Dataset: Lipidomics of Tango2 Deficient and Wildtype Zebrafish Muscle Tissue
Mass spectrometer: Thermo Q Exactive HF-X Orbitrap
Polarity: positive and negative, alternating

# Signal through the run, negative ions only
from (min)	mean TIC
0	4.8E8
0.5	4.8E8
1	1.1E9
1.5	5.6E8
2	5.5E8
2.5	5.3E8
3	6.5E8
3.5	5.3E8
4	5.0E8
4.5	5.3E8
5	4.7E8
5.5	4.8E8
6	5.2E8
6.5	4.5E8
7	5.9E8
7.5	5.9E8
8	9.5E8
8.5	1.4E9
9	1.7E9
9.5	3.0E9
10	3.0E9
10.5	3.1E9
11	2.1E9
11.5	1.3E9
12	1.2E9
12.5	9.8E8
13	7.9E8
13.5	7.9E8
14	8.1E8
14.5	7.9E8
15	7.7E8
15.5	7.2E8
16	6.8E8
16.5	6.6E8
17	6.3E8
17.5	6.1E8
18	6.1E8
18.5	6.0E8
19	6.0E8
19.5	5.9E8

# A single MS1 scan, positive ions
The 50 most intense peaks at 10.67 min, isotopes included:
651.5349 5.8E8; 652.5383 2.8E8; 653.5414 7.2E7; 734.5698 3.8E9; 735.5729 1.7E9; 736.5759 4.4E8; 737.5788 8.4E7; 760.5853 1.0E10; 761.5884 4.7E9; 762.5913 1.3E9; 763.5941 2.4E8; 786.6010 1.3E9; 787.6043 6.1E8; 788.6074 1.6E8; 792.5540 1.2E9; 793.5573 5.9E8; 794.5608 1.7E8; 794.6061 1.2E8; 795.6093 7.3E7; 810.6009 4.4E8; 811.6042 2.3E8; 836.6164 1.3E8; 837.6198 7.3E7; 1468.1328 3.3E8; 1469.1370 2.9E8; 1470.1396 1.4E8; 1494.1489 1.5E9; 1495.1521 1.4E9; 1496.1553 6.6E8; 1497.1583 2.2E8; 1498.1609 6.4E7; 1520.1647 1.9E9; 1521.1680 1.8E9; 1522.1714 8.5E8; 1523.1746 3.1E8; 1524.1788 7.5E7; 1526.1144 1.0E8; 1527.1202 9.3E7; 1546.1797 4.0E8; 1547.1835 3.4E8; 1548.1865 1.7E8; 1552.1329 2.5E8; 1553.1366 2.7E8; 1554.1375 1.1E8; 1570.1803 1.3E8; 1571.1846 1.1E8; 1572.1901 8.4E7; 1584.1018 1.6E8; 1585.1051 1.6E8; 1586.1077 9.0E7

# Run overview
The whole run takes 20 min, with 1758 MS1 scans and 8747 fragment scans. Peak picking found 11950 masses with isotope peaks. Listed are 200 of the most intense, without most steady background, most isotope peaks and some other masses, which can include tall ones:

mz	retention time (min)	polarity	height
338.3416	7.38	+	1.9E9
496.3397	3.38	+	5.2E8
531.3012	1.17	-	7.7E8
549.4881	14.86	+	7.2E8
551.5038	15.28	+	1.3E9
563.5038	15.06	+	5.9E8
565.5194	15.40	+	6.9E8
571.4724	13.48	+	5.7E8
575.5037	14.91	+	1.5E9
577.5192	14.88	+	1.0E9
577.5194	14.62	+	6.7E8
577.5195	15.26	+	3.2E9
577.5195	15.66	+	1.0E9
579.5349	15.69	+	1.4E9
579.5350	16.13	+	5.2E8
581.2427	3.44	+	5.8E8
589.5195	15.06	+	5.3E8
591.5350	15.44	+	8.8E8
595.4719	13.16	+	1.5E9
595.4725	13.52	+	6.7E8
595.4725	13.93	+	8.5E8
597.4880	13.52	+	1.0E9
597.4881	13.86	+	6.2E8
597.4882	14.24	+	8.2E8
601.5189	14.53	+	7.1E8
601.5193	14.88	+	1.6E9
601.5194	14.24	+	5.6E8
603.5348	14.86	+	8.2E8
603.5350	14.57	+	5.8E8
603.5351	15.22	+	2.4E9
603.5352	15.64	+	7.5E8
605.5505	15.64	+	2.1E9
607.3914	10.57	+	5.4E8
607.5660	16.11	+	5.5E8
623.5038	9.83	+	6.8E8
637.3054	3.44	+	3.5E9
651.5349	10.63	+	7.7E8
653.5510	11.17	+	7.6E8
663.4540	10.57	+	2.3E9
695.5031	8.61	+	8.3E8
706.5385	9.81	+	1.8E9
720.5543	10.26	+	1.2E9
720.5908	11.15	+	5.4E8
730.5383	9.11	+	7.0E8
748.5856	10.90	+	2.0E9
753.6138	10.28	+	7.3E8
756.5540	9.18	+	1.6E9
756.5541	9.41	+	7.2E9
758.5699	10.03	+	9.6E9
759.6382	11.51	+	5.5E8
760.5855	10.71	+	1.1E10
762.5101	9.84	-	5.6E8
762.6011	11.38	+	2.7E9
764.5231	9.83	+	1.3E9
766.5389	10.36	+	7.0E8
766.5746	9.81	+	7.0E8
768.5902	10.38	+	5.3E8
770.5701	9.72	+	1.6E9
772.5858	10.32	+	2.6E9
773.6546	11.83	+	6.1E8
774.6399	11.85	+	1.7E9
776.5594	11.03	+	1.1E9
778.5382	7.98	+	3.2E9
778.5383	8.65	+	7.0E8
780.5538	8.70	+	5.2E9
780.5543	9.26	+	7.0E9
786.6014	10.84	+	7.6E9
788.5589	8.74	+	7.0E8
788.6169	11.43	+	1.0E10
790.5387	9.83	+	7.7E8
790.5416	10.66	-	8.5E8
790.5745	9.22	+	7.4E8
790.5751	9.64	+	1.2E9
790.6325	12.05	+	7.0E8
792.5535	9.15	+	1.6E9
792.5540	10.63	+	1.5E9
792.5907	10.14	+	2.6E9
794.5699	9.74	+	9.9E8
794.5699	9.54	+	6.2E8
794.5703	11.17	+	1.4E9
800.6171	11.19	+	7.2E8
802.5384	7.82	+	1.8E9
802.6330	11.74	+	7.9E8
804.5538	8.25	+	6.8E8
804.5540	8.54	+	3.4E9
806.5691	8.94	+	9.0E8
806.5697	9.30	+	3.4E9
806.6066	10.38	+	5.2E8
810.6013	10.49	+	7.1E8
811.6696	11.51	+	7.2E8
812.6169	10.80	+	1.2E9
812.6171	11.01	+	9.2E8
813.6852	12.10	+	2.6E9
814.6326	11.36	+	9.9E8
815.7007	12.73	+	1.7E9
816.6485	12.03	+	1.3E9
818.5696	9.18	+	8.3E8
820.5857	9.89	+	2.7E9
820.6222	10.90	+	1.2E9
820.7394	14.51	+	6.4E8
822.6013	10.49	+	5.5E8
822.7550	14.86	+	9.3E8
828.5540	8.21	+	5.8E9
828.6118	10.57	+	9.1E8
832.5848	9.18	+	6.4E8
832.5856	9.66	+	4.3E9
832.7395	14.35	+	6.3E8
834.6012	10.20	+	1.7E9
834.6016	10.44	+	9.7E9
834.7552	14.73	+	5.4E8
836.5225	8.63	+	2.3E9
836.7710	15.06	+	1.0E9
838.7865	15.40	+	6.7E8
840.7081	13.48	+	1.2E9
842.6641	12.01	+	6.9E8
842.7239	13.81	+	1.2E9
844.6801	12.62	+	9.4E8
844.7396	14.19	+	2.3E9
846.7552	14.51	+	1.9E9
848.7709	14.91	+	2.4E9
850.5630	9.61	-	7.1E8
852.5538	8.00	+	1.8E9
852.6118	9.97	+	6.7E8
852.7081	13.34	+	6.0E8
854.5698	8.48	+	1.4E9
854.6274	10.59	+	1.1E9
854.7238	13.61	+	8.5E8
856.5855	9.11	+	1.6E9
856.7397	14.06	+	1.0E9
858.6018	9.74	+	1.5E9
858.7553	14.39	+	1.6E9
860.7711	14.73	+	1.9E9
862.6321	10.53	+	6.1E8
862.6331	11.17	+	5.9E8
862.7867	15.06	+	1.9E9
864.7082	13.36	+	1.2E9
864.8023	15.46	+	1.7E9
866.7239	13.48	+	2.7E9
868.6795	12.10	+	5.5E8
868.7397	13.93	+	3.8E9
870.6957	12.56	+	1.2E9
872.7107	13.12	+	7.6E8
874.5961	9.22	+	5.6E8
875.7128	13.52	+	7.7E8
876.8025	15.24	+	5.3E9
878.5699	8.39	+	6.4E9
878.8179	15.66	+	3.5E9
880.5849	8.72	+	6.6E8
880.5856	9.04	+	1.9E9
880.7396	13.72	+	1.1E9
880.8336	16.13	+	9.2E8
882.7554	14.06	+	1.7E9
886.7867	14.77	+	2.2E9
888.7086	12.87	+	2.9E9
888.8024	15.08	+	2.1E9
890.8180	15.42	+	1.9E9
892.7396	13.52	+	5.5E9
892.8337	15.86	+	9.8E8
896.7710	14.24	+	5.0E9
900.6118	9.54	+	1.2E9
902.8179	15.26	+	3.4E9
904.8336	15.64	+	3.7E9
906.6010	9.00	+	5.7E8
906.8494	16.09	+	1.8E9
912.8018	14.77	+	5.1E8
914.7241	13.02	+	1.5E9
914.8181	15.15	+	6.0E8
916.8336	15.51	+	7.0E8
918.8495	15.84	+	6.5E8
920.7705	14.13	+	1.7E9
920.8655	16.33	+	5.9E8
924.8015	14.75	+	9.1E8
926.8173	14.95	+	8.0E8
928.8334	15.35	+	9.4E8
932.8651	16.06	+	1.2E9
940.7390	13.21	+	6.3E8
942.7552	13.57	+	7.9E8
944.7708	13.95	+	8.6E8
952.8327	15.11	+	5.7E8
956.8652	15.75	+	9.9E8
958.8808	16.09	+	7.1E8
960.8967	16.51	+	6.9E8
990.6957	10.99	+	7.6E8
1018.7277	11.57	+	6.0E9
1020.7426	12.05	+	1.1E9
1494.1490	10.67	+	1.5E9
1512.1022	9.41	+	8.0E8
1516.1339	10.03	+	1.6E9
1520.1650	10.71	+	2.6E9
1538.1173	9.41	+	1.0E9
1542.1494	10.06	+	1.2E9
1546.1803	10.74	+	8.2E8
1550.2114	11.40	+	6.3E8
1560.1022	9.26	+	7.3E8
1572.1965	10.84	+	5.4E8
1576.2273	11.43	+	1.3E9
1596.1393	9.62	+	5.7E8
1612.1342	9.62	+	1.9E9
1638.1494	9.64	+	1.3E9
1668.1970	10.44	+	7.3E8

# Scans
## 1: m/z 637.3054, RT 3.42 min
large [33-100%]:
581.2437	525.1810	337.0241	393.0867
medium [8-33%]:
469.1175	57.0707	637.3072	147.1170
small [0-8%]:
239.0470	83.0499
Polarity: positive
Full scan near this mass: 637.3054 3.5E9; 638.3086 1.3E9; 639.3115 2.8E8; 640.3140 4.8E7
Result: Tentatively CC(C)(C)c1ccc(OP2(=O)OCC3(CO2)COP(=O)(Oc2ccc(C(C)(C)C)cc2C(C)(C)C)OC3)c(C(C)(C)C)c1 or a related isomer (C33H50O8P2, [M+H]+). Estimated probability 0.50. Class: Organic phosphoric acids and derivatives.
Ranked candidates for C33H50O8P2 [M+H]+:
CC(C)(C)c1ccc(OP2(=O)OCC3(CO2)COP(=O)(Oc2ccc(C(C)(C)C)cc2C(C)(C)C)OC3)c(C(C)(C)C)c1: 46%
none of these: 54%
Peak formulas, by exact mass:
57.0707 C4H9+
83.0499 C5H7O+
147.1170 C11H15+
239.0470 C11H12O4P+
337.0241 C11H15O8P2+
393.0867 C15H23O8P2+
525.1810 C25H35O8P2+
581.2437 C29H43O8P2+ (loss of C4H8)
637.3072 precursor

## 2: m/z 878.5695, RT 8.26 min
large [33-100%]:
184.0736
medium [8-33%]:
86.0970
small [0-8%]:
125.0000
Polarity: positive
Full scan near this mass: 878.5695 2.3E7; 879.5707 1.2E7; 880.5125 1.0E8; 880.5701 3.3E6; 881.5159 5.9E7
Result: Likely the lipid PC 44:12 (C52H80NO8P, [M+H]+). Estimated probability 0.87.
Peak formulas, by exact mass:
86.0970 C5H12N+
125.0000 C2H6O4P+
184.0736 C5H15NO4P+

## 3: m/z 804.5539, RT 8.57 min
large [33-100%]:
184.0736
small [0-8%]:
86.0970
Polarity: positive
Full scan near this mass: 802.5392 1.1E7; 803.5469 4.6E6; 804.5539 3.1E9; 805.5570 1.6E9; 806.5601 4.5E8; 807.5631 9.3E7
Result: Lipid: PC 38:7 (C46H78NO8P, [M+H]+).
Peak formulas, by exact mass:
86.0970 C5H12N+
184.0736 C5H15NO4P+

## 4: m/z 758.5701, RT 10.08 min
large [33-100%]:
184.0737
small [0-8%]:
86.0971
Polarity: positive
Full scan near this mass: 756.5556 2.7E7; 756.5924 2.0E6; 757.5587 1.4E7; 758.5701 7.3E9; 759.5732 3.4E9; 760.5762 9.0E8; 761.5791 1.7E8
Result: Lipid PC 34:2 (C42H80NO8P, [M+H]+); chains and positions are not fixed. Estimated probability 0.99.
Peak formulas, by exact mass:
86.0971 C5H12N+
184.0737 C5H15NO4P+

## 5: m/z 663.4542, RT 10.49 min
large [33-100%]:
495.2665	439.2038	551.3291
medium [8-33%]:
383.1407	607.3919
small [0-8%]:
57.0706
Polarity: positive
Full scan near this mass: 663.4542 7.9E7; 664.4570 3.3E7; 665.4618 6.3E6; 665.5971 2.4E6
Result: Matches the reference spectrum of Tris(2,4-di-tert-butylphenyl)phosphate. Formula C42H63O4P, ion [M+H]+, structure CC(C)(C)c1ccc(OP(=O)(Oc2ccc(C(C)(C)C)cc2C(C)(C)C)Oc2ccc(C(C)(C)C)cc2C(C)(C)C)c(C(C)(C)C)c1. Compound class: Organic phosphoric acids and derivatives.
Peak formulas, by exact mass:
439.2038 C26H32O4P+
495.2665 C30H40O4P+
551.3291 C34H48O4P+
607.3919 C38H56O4P+ (loss of C4H8)

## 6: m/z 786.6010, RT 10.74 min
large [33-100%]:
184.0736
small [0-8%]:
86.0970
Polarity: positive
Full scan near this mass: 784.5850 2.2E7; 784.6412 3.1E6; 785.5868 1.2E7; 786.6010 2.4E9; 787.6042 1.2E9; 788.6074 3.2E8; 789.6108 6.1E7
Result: Fragments are those of a phosphatidylcholine. Mass fits PC 36:2, C44H84NO8P, as [M+H]+. Only the total of carbons and double bonds is known.
Peak formulas, by exact mass:
86.0970 C5H12N+
184.0736 C5H15NO4P+

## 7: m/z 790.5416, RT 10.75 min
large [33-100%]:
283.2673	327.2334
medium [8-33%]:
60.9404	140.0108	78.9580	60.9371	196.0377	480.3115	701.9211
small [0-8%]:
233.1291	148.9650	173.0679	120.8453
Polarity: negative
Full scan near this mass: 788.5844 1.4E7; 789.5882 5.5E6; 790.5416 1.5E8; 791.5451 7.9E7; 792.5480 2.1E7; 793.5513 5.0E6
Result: PE 18:0_22:6, C45H78NO8P, [M-H]-; phosphatidylethanolamine by its class-specific fragments. Chain lengths come from the fragments; sn-positions and double-bond positions are open.
Peak formulas, by exact mass:
148.9650 C3H2O5P-
196.0377 C9H8O5-•
327.2334 C22H31O2-
480.3115 C23H47NO7P-

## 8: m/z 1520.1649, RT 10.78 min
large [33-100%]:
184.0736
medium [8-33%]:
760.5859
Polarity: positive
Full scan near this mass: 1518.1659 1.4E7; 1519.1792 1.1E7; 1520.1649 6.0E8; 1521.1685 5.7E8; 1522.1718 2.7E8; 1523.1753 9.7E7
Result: Likely the lipid PC 34:1 (C42H82NO8P, [2M+H]+). This ion alone may not settle the call. Estimated probability 0.87.
Peak formulas, by exact mass:
184.0736 C5H15NO4P+

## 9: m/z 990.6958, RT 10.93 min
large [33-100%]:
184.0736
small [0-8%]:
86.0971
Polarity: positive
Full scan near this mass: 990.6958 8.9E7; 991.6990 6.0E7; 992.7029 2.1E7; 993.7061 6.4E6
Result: Likely the lipid PC 52:12 (C60H96NO8P, [M+H]+). Estimated probability 0.84.
Peak formulas, by exact mass:
86.0971 C5H12N+
184.0736 C5H15NO4P+

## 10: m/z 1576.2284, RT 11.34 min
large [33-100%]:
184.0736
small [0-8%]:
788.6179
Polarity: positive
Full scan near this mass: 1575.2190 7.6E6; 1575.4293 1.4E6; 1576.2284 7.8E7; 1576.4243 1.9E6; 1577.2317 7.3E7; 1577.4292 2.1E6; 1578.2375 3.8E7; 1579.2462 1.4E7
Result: Lipid PC 36:1 (C44H86NO8P, [2M+H]+); chains and positions are not fixed. This ion alone may not settle the call. Estimated probability 0.92.
Peak formulas, by exact mass:
184.0736 C5H15NO4P+

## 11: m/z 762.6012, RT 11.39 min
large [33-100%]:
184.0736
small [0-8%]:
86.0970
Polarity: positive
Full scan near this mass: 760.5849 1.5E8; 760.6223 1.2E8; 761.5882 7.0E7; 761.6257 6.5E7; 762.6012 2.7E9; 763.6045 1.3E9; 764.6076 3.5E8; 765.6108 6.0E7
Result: Lipid PC 34:0 (C42H84NO8P, [M+H]+); chains and positions are not fixed. Estimated probability 0.94.
Peak formulas, by exact mass:
86.0970 C5H12N+
184.0736 C5H15NO4P+

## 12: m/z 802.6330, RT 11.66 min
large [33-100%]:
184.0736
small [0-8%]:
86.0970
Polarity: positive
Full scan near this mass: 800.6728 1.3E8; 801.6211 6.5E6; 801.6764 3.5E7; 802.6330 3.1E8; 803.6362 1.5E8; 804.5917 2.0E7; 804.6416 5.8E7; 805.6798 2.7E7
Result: Lipid PC 37:1 (C45H88NO8P, [M+H]+); chains and positions are not fixed. Estimated probability 1.00.
Peak formulas, by exact mass:
86.0970 C5H12N+
184.0736 C5H15NO4P+

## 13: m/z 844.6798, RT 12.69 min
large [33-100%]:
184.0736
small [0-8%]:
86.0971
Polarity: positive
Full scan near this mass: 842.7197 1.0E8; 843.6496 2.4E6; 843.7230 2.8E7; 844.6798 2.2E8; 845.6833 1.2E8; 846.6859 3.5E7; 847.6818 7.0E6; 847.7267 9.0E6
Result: Fragments are those of a phosphatidylcholine. Mass fits PC 40:1, C48H94NO8P, as [M+H]+.
Peak formulas, by exact mass:
86.0971 C5H12N+
184.0736 C5H15NO4P+

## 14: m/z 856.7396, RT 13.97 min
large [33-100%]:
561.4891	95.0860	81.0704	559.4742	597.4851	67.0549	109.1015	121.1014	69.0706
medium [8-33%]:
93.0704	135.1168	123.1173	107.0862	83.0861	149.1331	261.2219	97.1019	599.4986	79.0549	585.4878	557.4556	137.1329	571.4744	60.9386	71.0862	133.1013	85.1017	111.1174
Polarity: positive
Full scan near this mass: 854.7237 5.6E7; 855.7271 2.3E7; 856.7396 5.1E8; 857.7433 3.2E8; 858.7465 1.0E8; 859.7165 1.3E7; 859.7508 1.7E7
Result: [M+NH4]+ of TG 51:5, C54H94O6 (rule-based lipid annotation). Only the total of carbons and double bonds is known.
Peak formulas, by exact mass:
67.0549 C5H7+
69.0706 C5H9+
71.0862 C5H11+
79.0549 C6H7+
81.0704 C6H9+
83.0861 C6H11+
85.1017 C6H13+
93.0704 C7H9+
95.0860 C7H11+
97.1019 C7H13+
107.0862 C8H11+
109.1015 C8H13+
111.1174 C8H15+
121.1014 C9H13+
123.1173 C9H15+
133.1013 C10H13+
135.1168 C10H15+
137.1329 C10H17+
149.1331 C11H17+
261.2219 C18H29O+
559.4742 C36H63O4+
561.4891 C36H65O4+
571.4744 C37H63O4+

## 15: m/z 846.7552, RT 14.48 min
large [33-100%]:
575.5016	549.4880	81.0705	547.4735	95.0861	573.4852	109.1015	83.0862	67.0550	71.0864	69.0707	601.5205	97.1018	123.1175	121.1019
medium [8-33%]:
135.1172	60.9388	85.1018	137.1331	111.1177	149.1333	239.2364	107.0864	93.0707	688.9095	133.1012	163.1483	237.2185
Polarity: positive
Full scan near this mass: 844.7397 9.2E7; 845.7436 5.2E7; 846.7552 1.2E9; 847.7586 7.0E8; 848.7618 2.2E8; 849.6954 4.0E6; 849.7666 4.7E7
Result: [M+NH4]+ of TG 50:3, C53H96O6 (rule-based lipid annotation). Only the total of carbons and double bonds is known.
Peak formulas, by exact mass:
67.0550 C5H7+
69.0707 C5H9+
71.0864 C5H11+
81.0705 C6H9+
83.0862 C6H11+
85.1018 C6H13+
93.0707 C7H9+
95.0861 C7H11+
97.1018 C7H13+
107.0864 C8H11+
109.1015 C8H13+
111.1177 C8H15+
121.1019 C9H13+
123.1175 C9H15+
133.1012 C10H13+
135.1172 C10H15+
137.1331 C10H17+
149.1333 C11H17+
163.1483 C12H19+
547.4735 C35H63O4+
601.5205 C39H69O4+

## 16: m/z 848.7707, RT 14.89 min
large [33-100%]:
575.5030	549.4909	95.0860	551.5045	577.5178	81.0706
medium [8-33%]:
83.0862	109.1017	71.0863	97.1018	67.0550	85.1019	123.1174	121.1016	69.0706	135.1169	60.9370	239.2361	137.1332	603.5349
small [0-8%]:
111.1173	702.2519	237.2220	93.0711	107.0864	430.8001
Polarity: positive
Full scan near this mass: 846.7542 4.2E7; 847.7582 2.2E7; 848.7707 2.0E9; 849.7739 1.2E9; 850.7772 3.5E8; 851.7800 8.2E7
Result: [M+NH4]+ of TG 50:2, C53H98O6 (rule-based lipid annotation). Sum composition; the individual chains are not resolved.
Peak formulas, by exact mass:
67.0550 C5H7+
69.0706 C5H9+
71.0863 C5H11+
81.0706 C6H9+
83.0862 C6H11+
85.1019 C6H13+
93.0711 C7H9+
95.0860 C7H11+
97.1018 C7H13+
107.0864 C8H11+
109.1017 C8H13+
111.1173 C8H15+
121.1016 C9H13+
123.1174 C9H15+
135.1169 C10H15+
137.1332 C10H17+
237.2220 C16H29O+
549.4909 C35H65O4+
551.5045 C35H67O4+

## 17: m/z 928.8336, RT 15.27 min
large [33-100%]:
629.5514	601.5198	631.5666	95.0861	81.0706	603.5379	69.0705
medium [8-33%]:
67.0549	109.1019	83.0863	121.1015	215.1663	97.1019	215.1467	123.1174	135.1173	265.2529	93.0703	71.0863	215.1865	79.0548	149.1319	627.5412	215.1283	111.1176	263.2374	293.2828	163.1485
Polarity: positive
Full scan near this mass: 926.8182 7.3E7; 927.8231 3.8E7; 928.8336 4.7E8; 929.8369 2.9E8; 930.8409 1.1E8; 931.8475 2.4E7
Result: Level 3: TG 56:4 | C59H106O6 | [M+NH4]+.
Peak formulas, by exact mass:
67.0549 C5H7+
69.0705 C5H9+
71.0863 C5H11+
79.0548 C6H7+
81.0706 C6H9+
83.0863 C6H11+
93.0703 C7H9+
95.0861 C7H11+
97.1019 C7H13+
109.1019 C8H13+
111.1176 C8H15+
121.1015 C9H13+
123.1174 C9H15+
135.1173 C10H15+
163.1485 C12H19+
215.1283 C11H19O4+
263.2374 C18H31O+
265.2529 C18H33O+
601.5198 C39H69O4+
603.5379 C39H71O4+
629.5514 C41H73O4+
631.5666 C41H75O4+

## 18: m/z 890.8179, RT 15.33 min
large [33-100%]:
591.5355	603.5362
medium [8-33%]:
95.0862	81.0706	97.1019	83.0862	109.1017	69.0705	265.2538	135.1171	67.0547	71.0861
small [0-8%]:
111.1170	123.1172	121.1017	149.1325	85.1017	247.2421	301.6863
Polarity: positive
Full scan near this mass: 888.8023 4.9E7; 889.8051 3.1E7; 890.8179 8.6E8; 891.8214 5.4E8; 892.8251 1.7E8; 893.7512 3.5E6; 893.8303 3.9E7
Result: triacylglycerol; TG 53:2; C56H104O6; [M+NH4]+.
Peak formulas, by exact mass:
67.0547 C5H7+
69.0705 C5H9+
71.0861 C5H11+
81.0706 C6H9+
83.0862 C6H11+
85.1017 C6H13+
95.0862 C7H11+
97.1019 C7H13+
109.1017 C8H13+
111.1170 C8H15+
121.1017 C9H13+
123.1172 C9H15+
135.1171 C10H15+
149.1325 C11H17+
265.2538 C18H33O+
591.5355 C38H71O4+
603.5362 C39H71O4+

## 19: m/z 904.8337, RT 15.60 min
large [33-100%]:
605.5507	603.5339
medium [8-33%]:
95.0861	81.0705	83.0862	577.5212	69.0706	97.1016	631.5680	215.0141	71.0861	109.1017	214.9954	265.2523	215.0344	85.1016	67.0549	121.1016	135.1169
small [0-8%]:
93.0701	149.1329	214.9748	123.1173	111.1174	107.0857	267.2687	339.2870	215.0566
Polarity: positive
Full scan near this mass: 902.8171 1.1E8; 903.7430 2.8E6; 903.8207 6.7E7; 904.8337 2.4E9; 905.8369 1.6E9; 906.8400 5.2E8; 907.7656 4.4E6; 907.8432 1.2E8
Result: Level 3: TG 54:2 | C57H106O6 | [M+NH4]+. Only the total of carbons and double bonds is known.
Peak formulas, by exact mass:
67.0549 C5H7+
69.0706 C5H9+
71.0861 C5H11+
81.0705 C6H9+
83.0862 C6H11+
85.1016 C6H13+
93.0701 C7H9+
95.0861 C7H11+
97.1016 C7H13+
107.0857 C8H11+
109.1017 C8H13+
111.1174 C8H15+
121.1016 C9H13+
123.1173 C9H15+
135.1169 C10H15+
149.1329 C11H17+
215.0566 C9H11O6+
267.2687 C18H35O+
577.5212 C37H69O4+
631.5680 C41H75O4+

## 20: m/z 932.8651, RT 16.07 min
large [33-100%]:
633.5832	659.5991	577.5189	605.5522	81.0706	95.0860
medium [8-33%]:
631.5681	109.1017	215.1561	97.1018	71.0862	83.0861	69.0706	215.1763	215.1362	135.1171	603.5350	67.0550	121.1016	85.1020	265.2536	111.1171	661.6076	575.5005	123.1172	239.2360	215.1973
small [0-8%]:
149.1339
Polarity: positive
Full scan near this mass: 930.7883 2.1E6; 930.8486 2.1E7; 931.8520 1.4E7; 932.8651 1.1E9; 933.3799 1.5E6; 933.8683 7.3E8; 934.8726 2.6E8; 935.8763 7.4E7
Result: Level 3: TG 56:2 | C59H110O6 | [M+NH4]+. Sum composition; the individual chains are not resolved.
Peak formulas, by exact mass:
67.0550 C5H7+
69.0706 C5H9+
71.0862 C5H11+
81.0706 C6H9+
83.0861 C6H11+
85.1020 C6H13+
95.0860 C7H11+
97.1018 C7H13+
109.1017 C8H13+
111.1171 C8H15+
121.1016 C9H13+
123.1172 C9H15+
135.1171 C10H15+
149.1339 C11H17+
265.2536 C18H33O+
605.5522 C39H73O4+
631.5681 C41H75O4+
633.5832 C41H77O4+
659.5991 C43H79O4+

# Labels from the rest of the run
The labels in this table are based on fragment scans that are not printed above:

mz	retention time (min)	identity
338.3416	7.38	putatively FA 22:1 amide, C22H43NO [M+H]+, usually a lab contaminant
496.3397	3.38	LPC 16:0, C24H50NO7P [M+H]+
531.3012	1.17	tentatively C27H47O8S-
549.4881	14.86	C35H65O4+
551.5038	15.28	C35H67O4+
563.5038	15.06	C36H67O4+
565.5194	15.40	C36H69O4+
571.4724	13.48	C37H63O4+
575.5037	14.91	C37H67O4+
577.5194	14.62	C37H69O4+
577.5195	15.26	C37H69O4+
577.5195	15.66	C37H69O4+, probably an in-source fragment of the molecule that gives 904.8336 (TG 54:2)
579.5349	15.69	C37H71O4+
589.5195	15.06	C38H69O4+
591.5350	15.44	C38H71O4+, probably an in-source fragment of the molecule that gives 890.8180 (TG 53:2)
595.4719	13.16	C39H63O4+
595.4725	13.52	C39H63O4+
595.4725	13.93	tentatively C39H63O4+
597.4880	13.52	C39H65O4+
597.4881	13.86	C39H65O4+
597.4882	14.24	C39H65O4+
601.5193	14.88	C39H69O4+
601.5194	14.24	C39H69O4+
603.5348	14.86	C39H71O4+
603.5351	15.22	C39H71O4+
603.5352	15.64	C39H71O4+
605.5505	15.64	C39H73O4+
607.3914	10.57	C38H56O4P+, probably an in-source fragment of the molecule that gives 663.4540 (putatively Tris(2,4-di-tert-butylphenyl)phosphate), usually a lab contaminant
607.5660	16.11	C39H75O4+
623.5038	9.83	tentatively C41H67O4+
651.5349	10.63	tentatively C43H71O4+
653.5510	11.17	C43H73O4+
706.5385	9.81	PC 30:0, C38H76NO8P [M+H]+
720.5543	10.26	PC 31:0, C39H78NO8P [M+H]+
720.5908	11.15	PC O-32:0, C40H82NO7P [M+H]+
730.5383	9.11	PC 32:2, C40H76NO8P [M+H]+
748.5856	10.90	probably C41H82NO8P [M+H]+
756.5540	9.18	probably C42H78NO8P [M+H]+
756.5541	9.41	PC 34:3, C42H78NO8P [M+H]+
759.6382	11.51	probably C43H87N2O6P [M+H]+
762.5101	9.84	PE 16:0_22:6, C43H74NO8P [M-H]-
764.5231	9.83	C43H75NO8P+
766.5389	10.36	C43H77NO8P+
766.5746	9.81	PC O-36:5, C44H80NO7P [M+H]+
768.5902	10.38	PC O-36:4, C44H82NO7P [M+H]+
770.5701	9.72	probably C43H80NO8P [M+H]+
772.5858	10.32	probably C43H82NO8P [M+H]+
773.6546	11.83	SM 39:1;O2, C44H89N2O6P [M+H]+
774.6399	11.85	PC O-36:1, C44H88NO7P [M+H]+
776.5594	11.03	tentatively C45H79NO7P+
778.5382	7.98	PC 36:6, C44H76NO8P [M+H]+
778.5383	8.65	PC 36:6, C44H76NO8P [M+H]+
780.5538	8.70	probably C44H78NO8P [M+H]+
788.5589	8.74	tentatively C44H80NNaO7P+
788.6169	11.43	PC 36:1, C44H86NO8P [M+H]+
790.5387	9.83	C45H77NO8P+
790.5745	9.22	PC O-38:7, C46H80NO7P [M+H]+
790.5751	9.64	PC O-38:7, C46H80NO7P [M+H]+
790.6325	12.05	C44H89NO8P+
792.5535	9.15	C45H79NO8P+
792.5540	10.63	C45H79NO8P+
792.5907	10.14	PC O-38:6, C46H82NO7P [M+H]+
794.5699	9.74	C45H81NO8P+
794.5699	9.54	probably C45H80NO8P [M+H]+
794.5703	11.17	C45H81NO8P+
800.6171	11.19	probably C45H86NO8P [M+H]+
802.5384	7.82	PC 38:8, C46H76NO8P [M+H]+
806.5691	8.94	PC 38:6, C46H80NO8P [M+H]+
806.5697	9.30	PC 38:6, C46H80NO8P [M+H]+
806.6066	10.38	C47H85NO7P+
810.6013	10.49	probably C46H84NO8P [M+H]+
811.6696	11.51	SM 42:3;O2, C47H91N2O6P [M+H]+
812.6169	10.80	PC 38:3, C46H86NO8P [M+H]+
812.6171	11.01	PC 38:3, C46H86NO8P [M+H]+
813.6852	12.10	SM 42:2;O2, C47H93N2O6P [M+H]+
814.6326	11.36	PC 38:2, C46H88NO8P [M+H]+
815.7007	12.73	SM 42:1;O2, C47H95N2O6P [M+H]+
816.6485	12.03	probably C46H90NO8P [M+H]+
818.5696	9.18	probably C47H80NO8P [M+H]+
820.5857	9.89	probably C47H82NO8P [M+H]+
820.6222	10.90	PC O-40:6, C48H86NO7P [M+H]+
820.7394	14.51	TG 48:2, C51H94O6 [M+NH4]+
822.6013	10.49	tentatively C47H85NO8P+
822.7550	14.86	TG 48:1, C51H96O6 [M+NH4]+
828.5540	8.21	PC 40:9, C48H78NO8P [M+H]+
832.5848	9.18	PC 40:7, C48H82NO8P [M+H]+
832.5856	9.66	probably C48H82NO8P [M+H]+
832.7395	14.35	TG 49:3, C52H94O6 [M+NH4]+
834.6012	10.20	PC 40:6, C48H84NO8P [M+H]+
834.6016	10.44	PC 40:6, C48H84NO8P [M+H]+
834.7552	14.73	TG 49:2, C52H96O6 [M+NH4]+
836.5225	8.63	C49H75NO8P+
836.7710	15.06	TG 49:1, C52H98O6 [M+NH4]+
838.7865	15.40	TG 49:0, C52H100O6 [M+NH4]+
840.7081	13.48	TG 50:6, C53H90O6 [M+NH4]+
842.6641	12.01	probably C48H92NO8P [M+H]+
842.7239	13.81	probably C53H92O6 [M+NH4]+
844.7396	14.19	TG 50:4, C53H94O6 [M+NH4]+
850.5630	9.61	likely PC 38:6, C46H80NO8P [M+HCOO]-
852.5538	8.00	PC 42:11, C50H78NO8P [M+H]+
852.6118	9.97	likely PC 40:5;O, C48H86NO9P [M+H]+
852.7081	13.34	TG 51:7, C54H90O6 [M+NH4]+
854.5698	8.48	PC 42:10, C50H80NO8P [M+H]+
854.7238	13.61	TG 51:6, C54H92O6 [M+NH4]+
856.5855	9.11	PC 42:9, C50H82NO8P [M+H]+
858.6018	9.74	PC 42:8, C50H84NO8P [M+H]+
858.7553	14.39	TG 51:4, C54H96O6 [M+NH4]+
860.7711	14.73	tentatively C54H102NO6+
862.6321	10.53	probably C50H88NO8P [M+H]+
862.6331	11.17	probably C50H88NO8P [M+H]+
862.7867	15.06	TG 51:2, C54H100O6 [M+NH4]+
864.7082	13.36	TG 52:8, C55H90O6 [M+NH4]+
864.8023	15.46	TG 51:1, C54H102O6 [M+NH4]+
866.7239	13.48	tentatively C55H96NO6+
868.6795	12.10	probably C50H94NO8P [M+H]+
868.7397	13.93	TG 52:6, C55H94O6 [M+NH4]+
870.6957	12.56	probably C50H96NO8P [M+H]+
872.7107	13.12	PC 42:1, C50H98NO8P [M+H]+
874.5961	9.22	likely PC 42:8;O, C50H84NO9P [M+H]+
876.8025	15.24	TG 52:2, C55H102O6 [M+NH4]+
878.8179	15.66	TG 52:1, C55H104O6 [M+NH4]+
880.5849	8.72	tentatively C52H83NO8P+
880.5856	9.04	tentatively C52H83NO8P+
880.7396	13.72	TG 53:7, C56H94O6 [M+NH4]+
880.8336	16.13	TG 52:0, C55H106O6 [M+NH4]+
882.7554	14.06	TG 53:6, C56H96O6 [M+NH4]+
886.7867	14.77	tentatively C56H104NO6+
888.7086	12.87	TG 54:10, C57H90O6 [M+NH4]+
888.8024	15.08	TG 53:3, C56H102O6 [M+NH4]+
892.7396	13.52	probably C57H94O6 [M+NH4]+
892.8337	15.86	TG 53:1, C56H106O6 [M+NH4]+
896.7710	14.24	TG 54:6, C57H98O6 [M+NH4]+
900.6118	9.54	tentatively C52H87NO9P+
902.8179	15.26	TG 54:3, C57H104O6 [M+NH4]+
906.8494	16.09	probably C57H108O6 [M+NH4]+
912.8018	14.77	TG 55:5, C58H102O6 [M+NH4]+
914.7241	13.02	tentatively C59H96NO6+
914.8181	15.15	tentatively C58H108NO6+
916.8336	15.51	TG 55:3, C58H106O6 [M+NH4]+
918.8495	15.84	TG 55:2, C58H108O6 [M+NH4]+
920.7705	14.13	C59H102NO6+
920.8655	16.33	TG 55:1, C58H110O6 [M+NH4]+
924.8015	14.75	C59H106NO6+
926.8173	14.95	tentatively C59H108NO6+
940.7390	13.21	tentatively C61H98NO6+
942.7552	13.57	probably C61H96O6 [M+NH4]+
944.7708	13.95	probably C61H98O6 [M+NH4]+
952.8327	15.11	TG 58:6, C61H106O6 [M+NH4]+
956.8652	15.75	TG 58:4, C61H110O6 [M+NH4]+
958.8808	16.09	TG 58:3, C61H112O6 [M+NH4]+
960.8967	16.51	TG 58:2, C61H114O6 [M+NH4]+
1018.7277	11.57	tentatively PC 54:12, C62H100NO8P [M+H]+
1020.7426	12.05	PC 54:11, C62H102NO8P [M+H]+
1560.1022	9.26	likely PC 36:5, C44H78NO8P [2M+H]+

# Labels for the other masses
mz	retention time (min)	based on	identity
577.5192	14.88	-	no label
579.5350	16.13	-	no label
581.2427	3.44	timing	probably an in-source fragment of the molecule that gives 637.3054 (C33H50O8P2), usually a lab contaminant
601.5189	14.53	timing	probably an in-source fragment of the molecule that gives 846.7552 (TG 50:3)
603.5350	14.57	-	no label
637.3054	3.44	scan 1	tentatively CC(C)(C)c1ccc(OP2(=O)OCC3(CO2)COP(=O)(Oc2ccc(C(C)(C)C)cc2C(C)(C)C)OC3)c(C(C)(C)C)c1 or an isomer, C33H50O8P2 [M+H]+, usually a lab contaminant
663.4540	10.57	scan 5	putatively Tris(2,4-di-tert-butylphenyl)phosphate, C42H63O4P [M+H]+, usually a lab contaminant
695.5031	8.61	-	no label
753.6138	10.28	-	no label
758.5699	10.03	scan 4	PC 34:2, C42H80NO8P [M+H]+
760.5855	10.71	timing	probably [M+H]+ of the molecule that gives 1520.1650 (likely PC 34:1)
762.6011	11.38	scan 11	PC 34:0, C42H84NO8P [M+H]+
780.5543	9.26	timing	probably [M+H]+ of the molecule that gives 1560.1022 (likely PC 36:5)
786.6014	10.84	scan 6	PC 36:2, C44H84NO8P [M+H]+
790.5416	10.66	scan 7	PE 18:0_22:6, C45H78NO8P [M-H]-
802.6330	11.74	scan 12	PC 37:1, C45H88NO8P [M+H]+
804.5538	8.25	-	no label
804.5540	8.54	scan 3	PC 38:7, C46H78NO8P [M+H]+
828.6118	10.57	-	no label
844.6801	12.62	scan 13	PC 40:1, C48H94NO8P [M+H]+
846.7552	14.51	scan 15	TG 50:3, C53H96O6 [M+NH4]+
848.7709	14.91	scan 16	TG 50:2, C53H98O6 [M+NH4]+
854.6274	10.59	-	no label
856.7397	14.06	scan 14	TG 51:5, C54H94O6 [M+NH4]+
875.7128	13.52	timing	probably [M+H]+ of the molecule that gives 892.7396 (C57H94O6)
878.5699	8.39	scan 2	likely PC 44:12, C52H80NO8P [M+H]+
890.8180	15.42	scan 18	TG 53:2, C56H104O6 [M+NH4]+
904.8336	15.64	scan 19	TG 54:2, C57H106O6 [M+NH4]+
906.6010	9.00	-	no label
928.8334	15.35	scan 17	TG 56:4, C59H106O6 [M+NH4]+
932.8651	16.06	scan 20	TG 56:2, C59H110O6 [M+NH4]+
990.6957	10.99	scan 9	likely PC 52:12, C60H96NO8P [M+H]+
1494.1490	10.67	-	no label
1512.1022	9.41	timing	probably [2M+H]+ of the molecule that gives 756.5541 (PC 34:3)
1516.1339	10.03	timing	probably [2M+H]+ of the molecule that gives 758.5699 (PC 34:2)
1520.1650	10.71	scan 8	likely PC 34:1, C42H82NO8P [2M+H]+
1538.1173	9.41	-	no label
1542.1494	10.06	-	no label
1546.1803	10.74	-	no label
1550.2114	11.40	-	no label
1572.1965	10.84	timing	probably [2M+H]+ of the molecule that gives 786.6014 (PC 36:2)
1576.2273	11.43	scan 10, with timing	probably [2M+H]+ of the molecule that gives 788.6169 (PC 36:1)
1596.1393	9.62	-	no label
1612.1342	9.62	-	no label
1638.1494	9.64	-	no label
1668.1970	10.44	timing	probably [2M+H]+ of the molecule that gives 834.6016 (PC 40:6)

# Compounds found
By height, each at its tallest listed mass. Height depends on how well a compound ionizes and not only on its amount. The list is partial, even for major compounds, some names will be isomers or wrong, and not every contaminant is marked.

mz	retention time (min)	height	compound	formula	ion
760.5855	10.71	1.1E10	likely PC 34:1	C42H82NO8P	probably [M+H]+
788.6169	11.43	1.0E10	PC 36:1	C44H86NO8P	[M+H]+
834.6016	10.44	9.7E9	PC 40:6	C48H84NO8P	[M+H]+
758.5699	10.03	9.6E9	PC 34:2	C42H80NO8P	[M+H]+
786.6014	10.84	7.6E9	PC 36:2	C44H84NO8P	[M+H]+
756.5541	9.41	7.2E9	PC 34:3	C42H78NO8P	[M+H]+
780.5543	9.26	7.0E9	likely PC 36:5	C44H78NO8P	probably [M+H]+
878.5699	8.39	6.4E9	likely PC 44:12	C52H80NO8P	[M+H]+
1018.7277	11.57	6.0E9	tentatively PC 54:12	C62H100NO8P	[M+H]+
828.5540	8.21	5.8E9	PC 40:9	C48H78NO8P	[M+H]+
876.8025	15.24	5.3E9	TG 52:2	C55H102O6	[M+NH4]+
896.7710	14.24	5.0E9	TG 54:6	C57H98O6	[M+NH4]+
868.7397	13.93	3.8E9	TG 52:6	C55H94O6	[M+NH4]+
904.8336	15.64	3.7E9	TG 54:2	C57H106O6	[M+NH4]+
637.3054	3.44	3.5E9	tentatively CC(C)(C)c1ccc(OP2(=O)OCC3(CO2)COP(=O)(Oc2ccc(C(C)(C)C)cc2C(C)(C)C)OC3)c(C(C)(C)C)c1 or an isomer, usually a lab contaminant	C33H50O8P2	[M+H]+
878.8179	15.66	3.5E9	TG 52:1	C55H104O6	[M+NH4]+
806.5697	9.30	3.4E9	PC 38:6	C46H80NO8P	[M+H]+
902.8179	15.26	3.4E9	TG 54:3	C57H104O6	[M+NH4]+
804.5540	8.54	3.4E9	PC 38:7	C46H78NO8P	[M+H]+
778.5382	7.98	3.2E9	PC 36:6	C44H76NO8P	[M+H]+
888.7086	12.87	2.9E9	TG 54:10	C57H90O6	[M+NH4]+
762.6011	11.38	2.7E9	PC 34:0	C42H84NO8P	[M+H]+
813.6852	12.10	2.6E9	SM 42:2;O2	C47H93N2O6P	[M+H]+
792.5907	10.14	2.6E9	PC O-38:6	C46H82NO7P	[M+H]+
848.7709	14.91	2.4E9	TG 50:2	C53H98O6	[M+NH4]+
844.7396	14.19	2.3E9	TG 50:4	C53H94O6	[M+NH4]+
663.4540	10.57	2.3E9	putatively Tris(2,4-di-tert-butylphenyl)phosphate, usually a lab contaminant	C42H63O4P	[M+H]+
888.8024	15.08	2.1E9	TG 53:3	C56H102O6	[M+NH4]+
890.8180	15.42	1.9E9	TG 53:2	C56H104O6	[M+NH4]+
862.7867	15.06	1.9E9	TG 51:2	C54H100O6	[M+NH4]+
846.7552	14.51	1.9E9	TG 50:3	C53H96O6	[M+NH4]+
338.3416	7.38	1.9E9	putatively FA 22:1 amide, usually a lab contaminant	C22H43NO	[M+H]+
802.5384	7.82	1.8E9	PC 38:8	C46H76NO8P	[M+H]+
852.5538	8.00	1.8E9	PC 42:11	C50H78NO8P	[M+H]+
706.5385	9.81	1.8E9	PC 30:0	C38H76NO8P	[M+H]+
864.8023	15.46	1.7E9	TG 51:1	C54H102O6	[M+NH4]+
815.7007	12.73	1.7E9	SM 42:1;O2	C47H95N2O6P	[M+H]+
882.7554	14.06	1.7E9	TG 53:6	C56H96O6	[M+NH4]+
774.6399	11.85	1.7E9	PC O-36:1	C44H88NO7P	[M+H]+
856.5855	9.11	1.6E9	PC 42:9	C50H82NO8P	[M+H]+
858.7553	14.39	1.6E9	TG 51:4	C54H96O6	[M+NH4]+
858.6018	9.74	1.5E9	PC 42:8	C50H84NO8P	[M+H]+
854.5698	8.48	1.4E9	PC 42:10	C50H80NO8P	[M+H]+
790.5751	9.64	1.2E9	PC O-38:7	C46H80NO7P	[M+H]+
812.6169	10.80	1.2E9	PC 38:3	C46H86NO8P	[M+H]+
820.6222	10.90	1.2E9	PC O-40:6	C48H86NO7P	[M+H]+
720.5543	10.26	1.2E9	PC 31:0	C39H78NO8P	[M+H]+
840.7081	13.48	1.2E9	TG 50:6	C53H90O6	[M+NH4]+
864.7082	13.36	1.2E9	TG 52:8	C55H90O6	[M+NH4]+
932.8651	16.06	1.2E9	TG 56:2	C59H110O6	[M+NH4]+
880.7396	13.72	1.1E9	TG 53:7	C56H94O6	[M+NH4]+
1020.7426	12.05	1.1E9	PC 54:11	C62H102NO8P	[M+H]+
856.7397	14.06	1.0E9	TG 51:5	C54H94O6	[M+NH4]+
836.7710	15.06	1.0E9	TG 49:1	C52H98O6	[M+NH4]+
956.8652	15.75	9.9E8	TG 58:4	C61H110O6	[M+NH4]+
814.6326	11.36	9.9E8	PC 38:2	C46H88NO8P	[M+H]+
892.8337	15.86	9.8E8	TG 53:1	C56H106O6	[M+NH4]+
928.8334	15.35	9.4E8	TG 56:4	C59H106O6	[M+NH4]+
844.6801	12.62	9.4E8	PC 40:1	C48H94NO8P	[M+H]+
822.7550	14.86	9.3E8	TG 48:1	C51H96O6	[M+NH4]+
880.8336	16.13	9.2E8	TG 52:0	C55H106O6	[M+NH4]+
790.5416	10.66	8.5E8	PE 18:0_22:6	C45H78NO8P	[M-H]-
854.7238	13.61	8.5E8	TG 51:6	C54H92O6	[M+NH4]+
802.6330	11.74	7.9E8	PC 37:1	C45H88NO8P	[M+H]+
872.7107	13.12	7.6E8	PC 42:1	C50H98NO8P	[M+H]+
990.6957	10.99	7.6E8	likely PC 52:12	C60H96NO8P	[M+H]+
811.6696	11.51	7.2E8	SM 42:3;O2	C47H91N2O6P	[M+H]+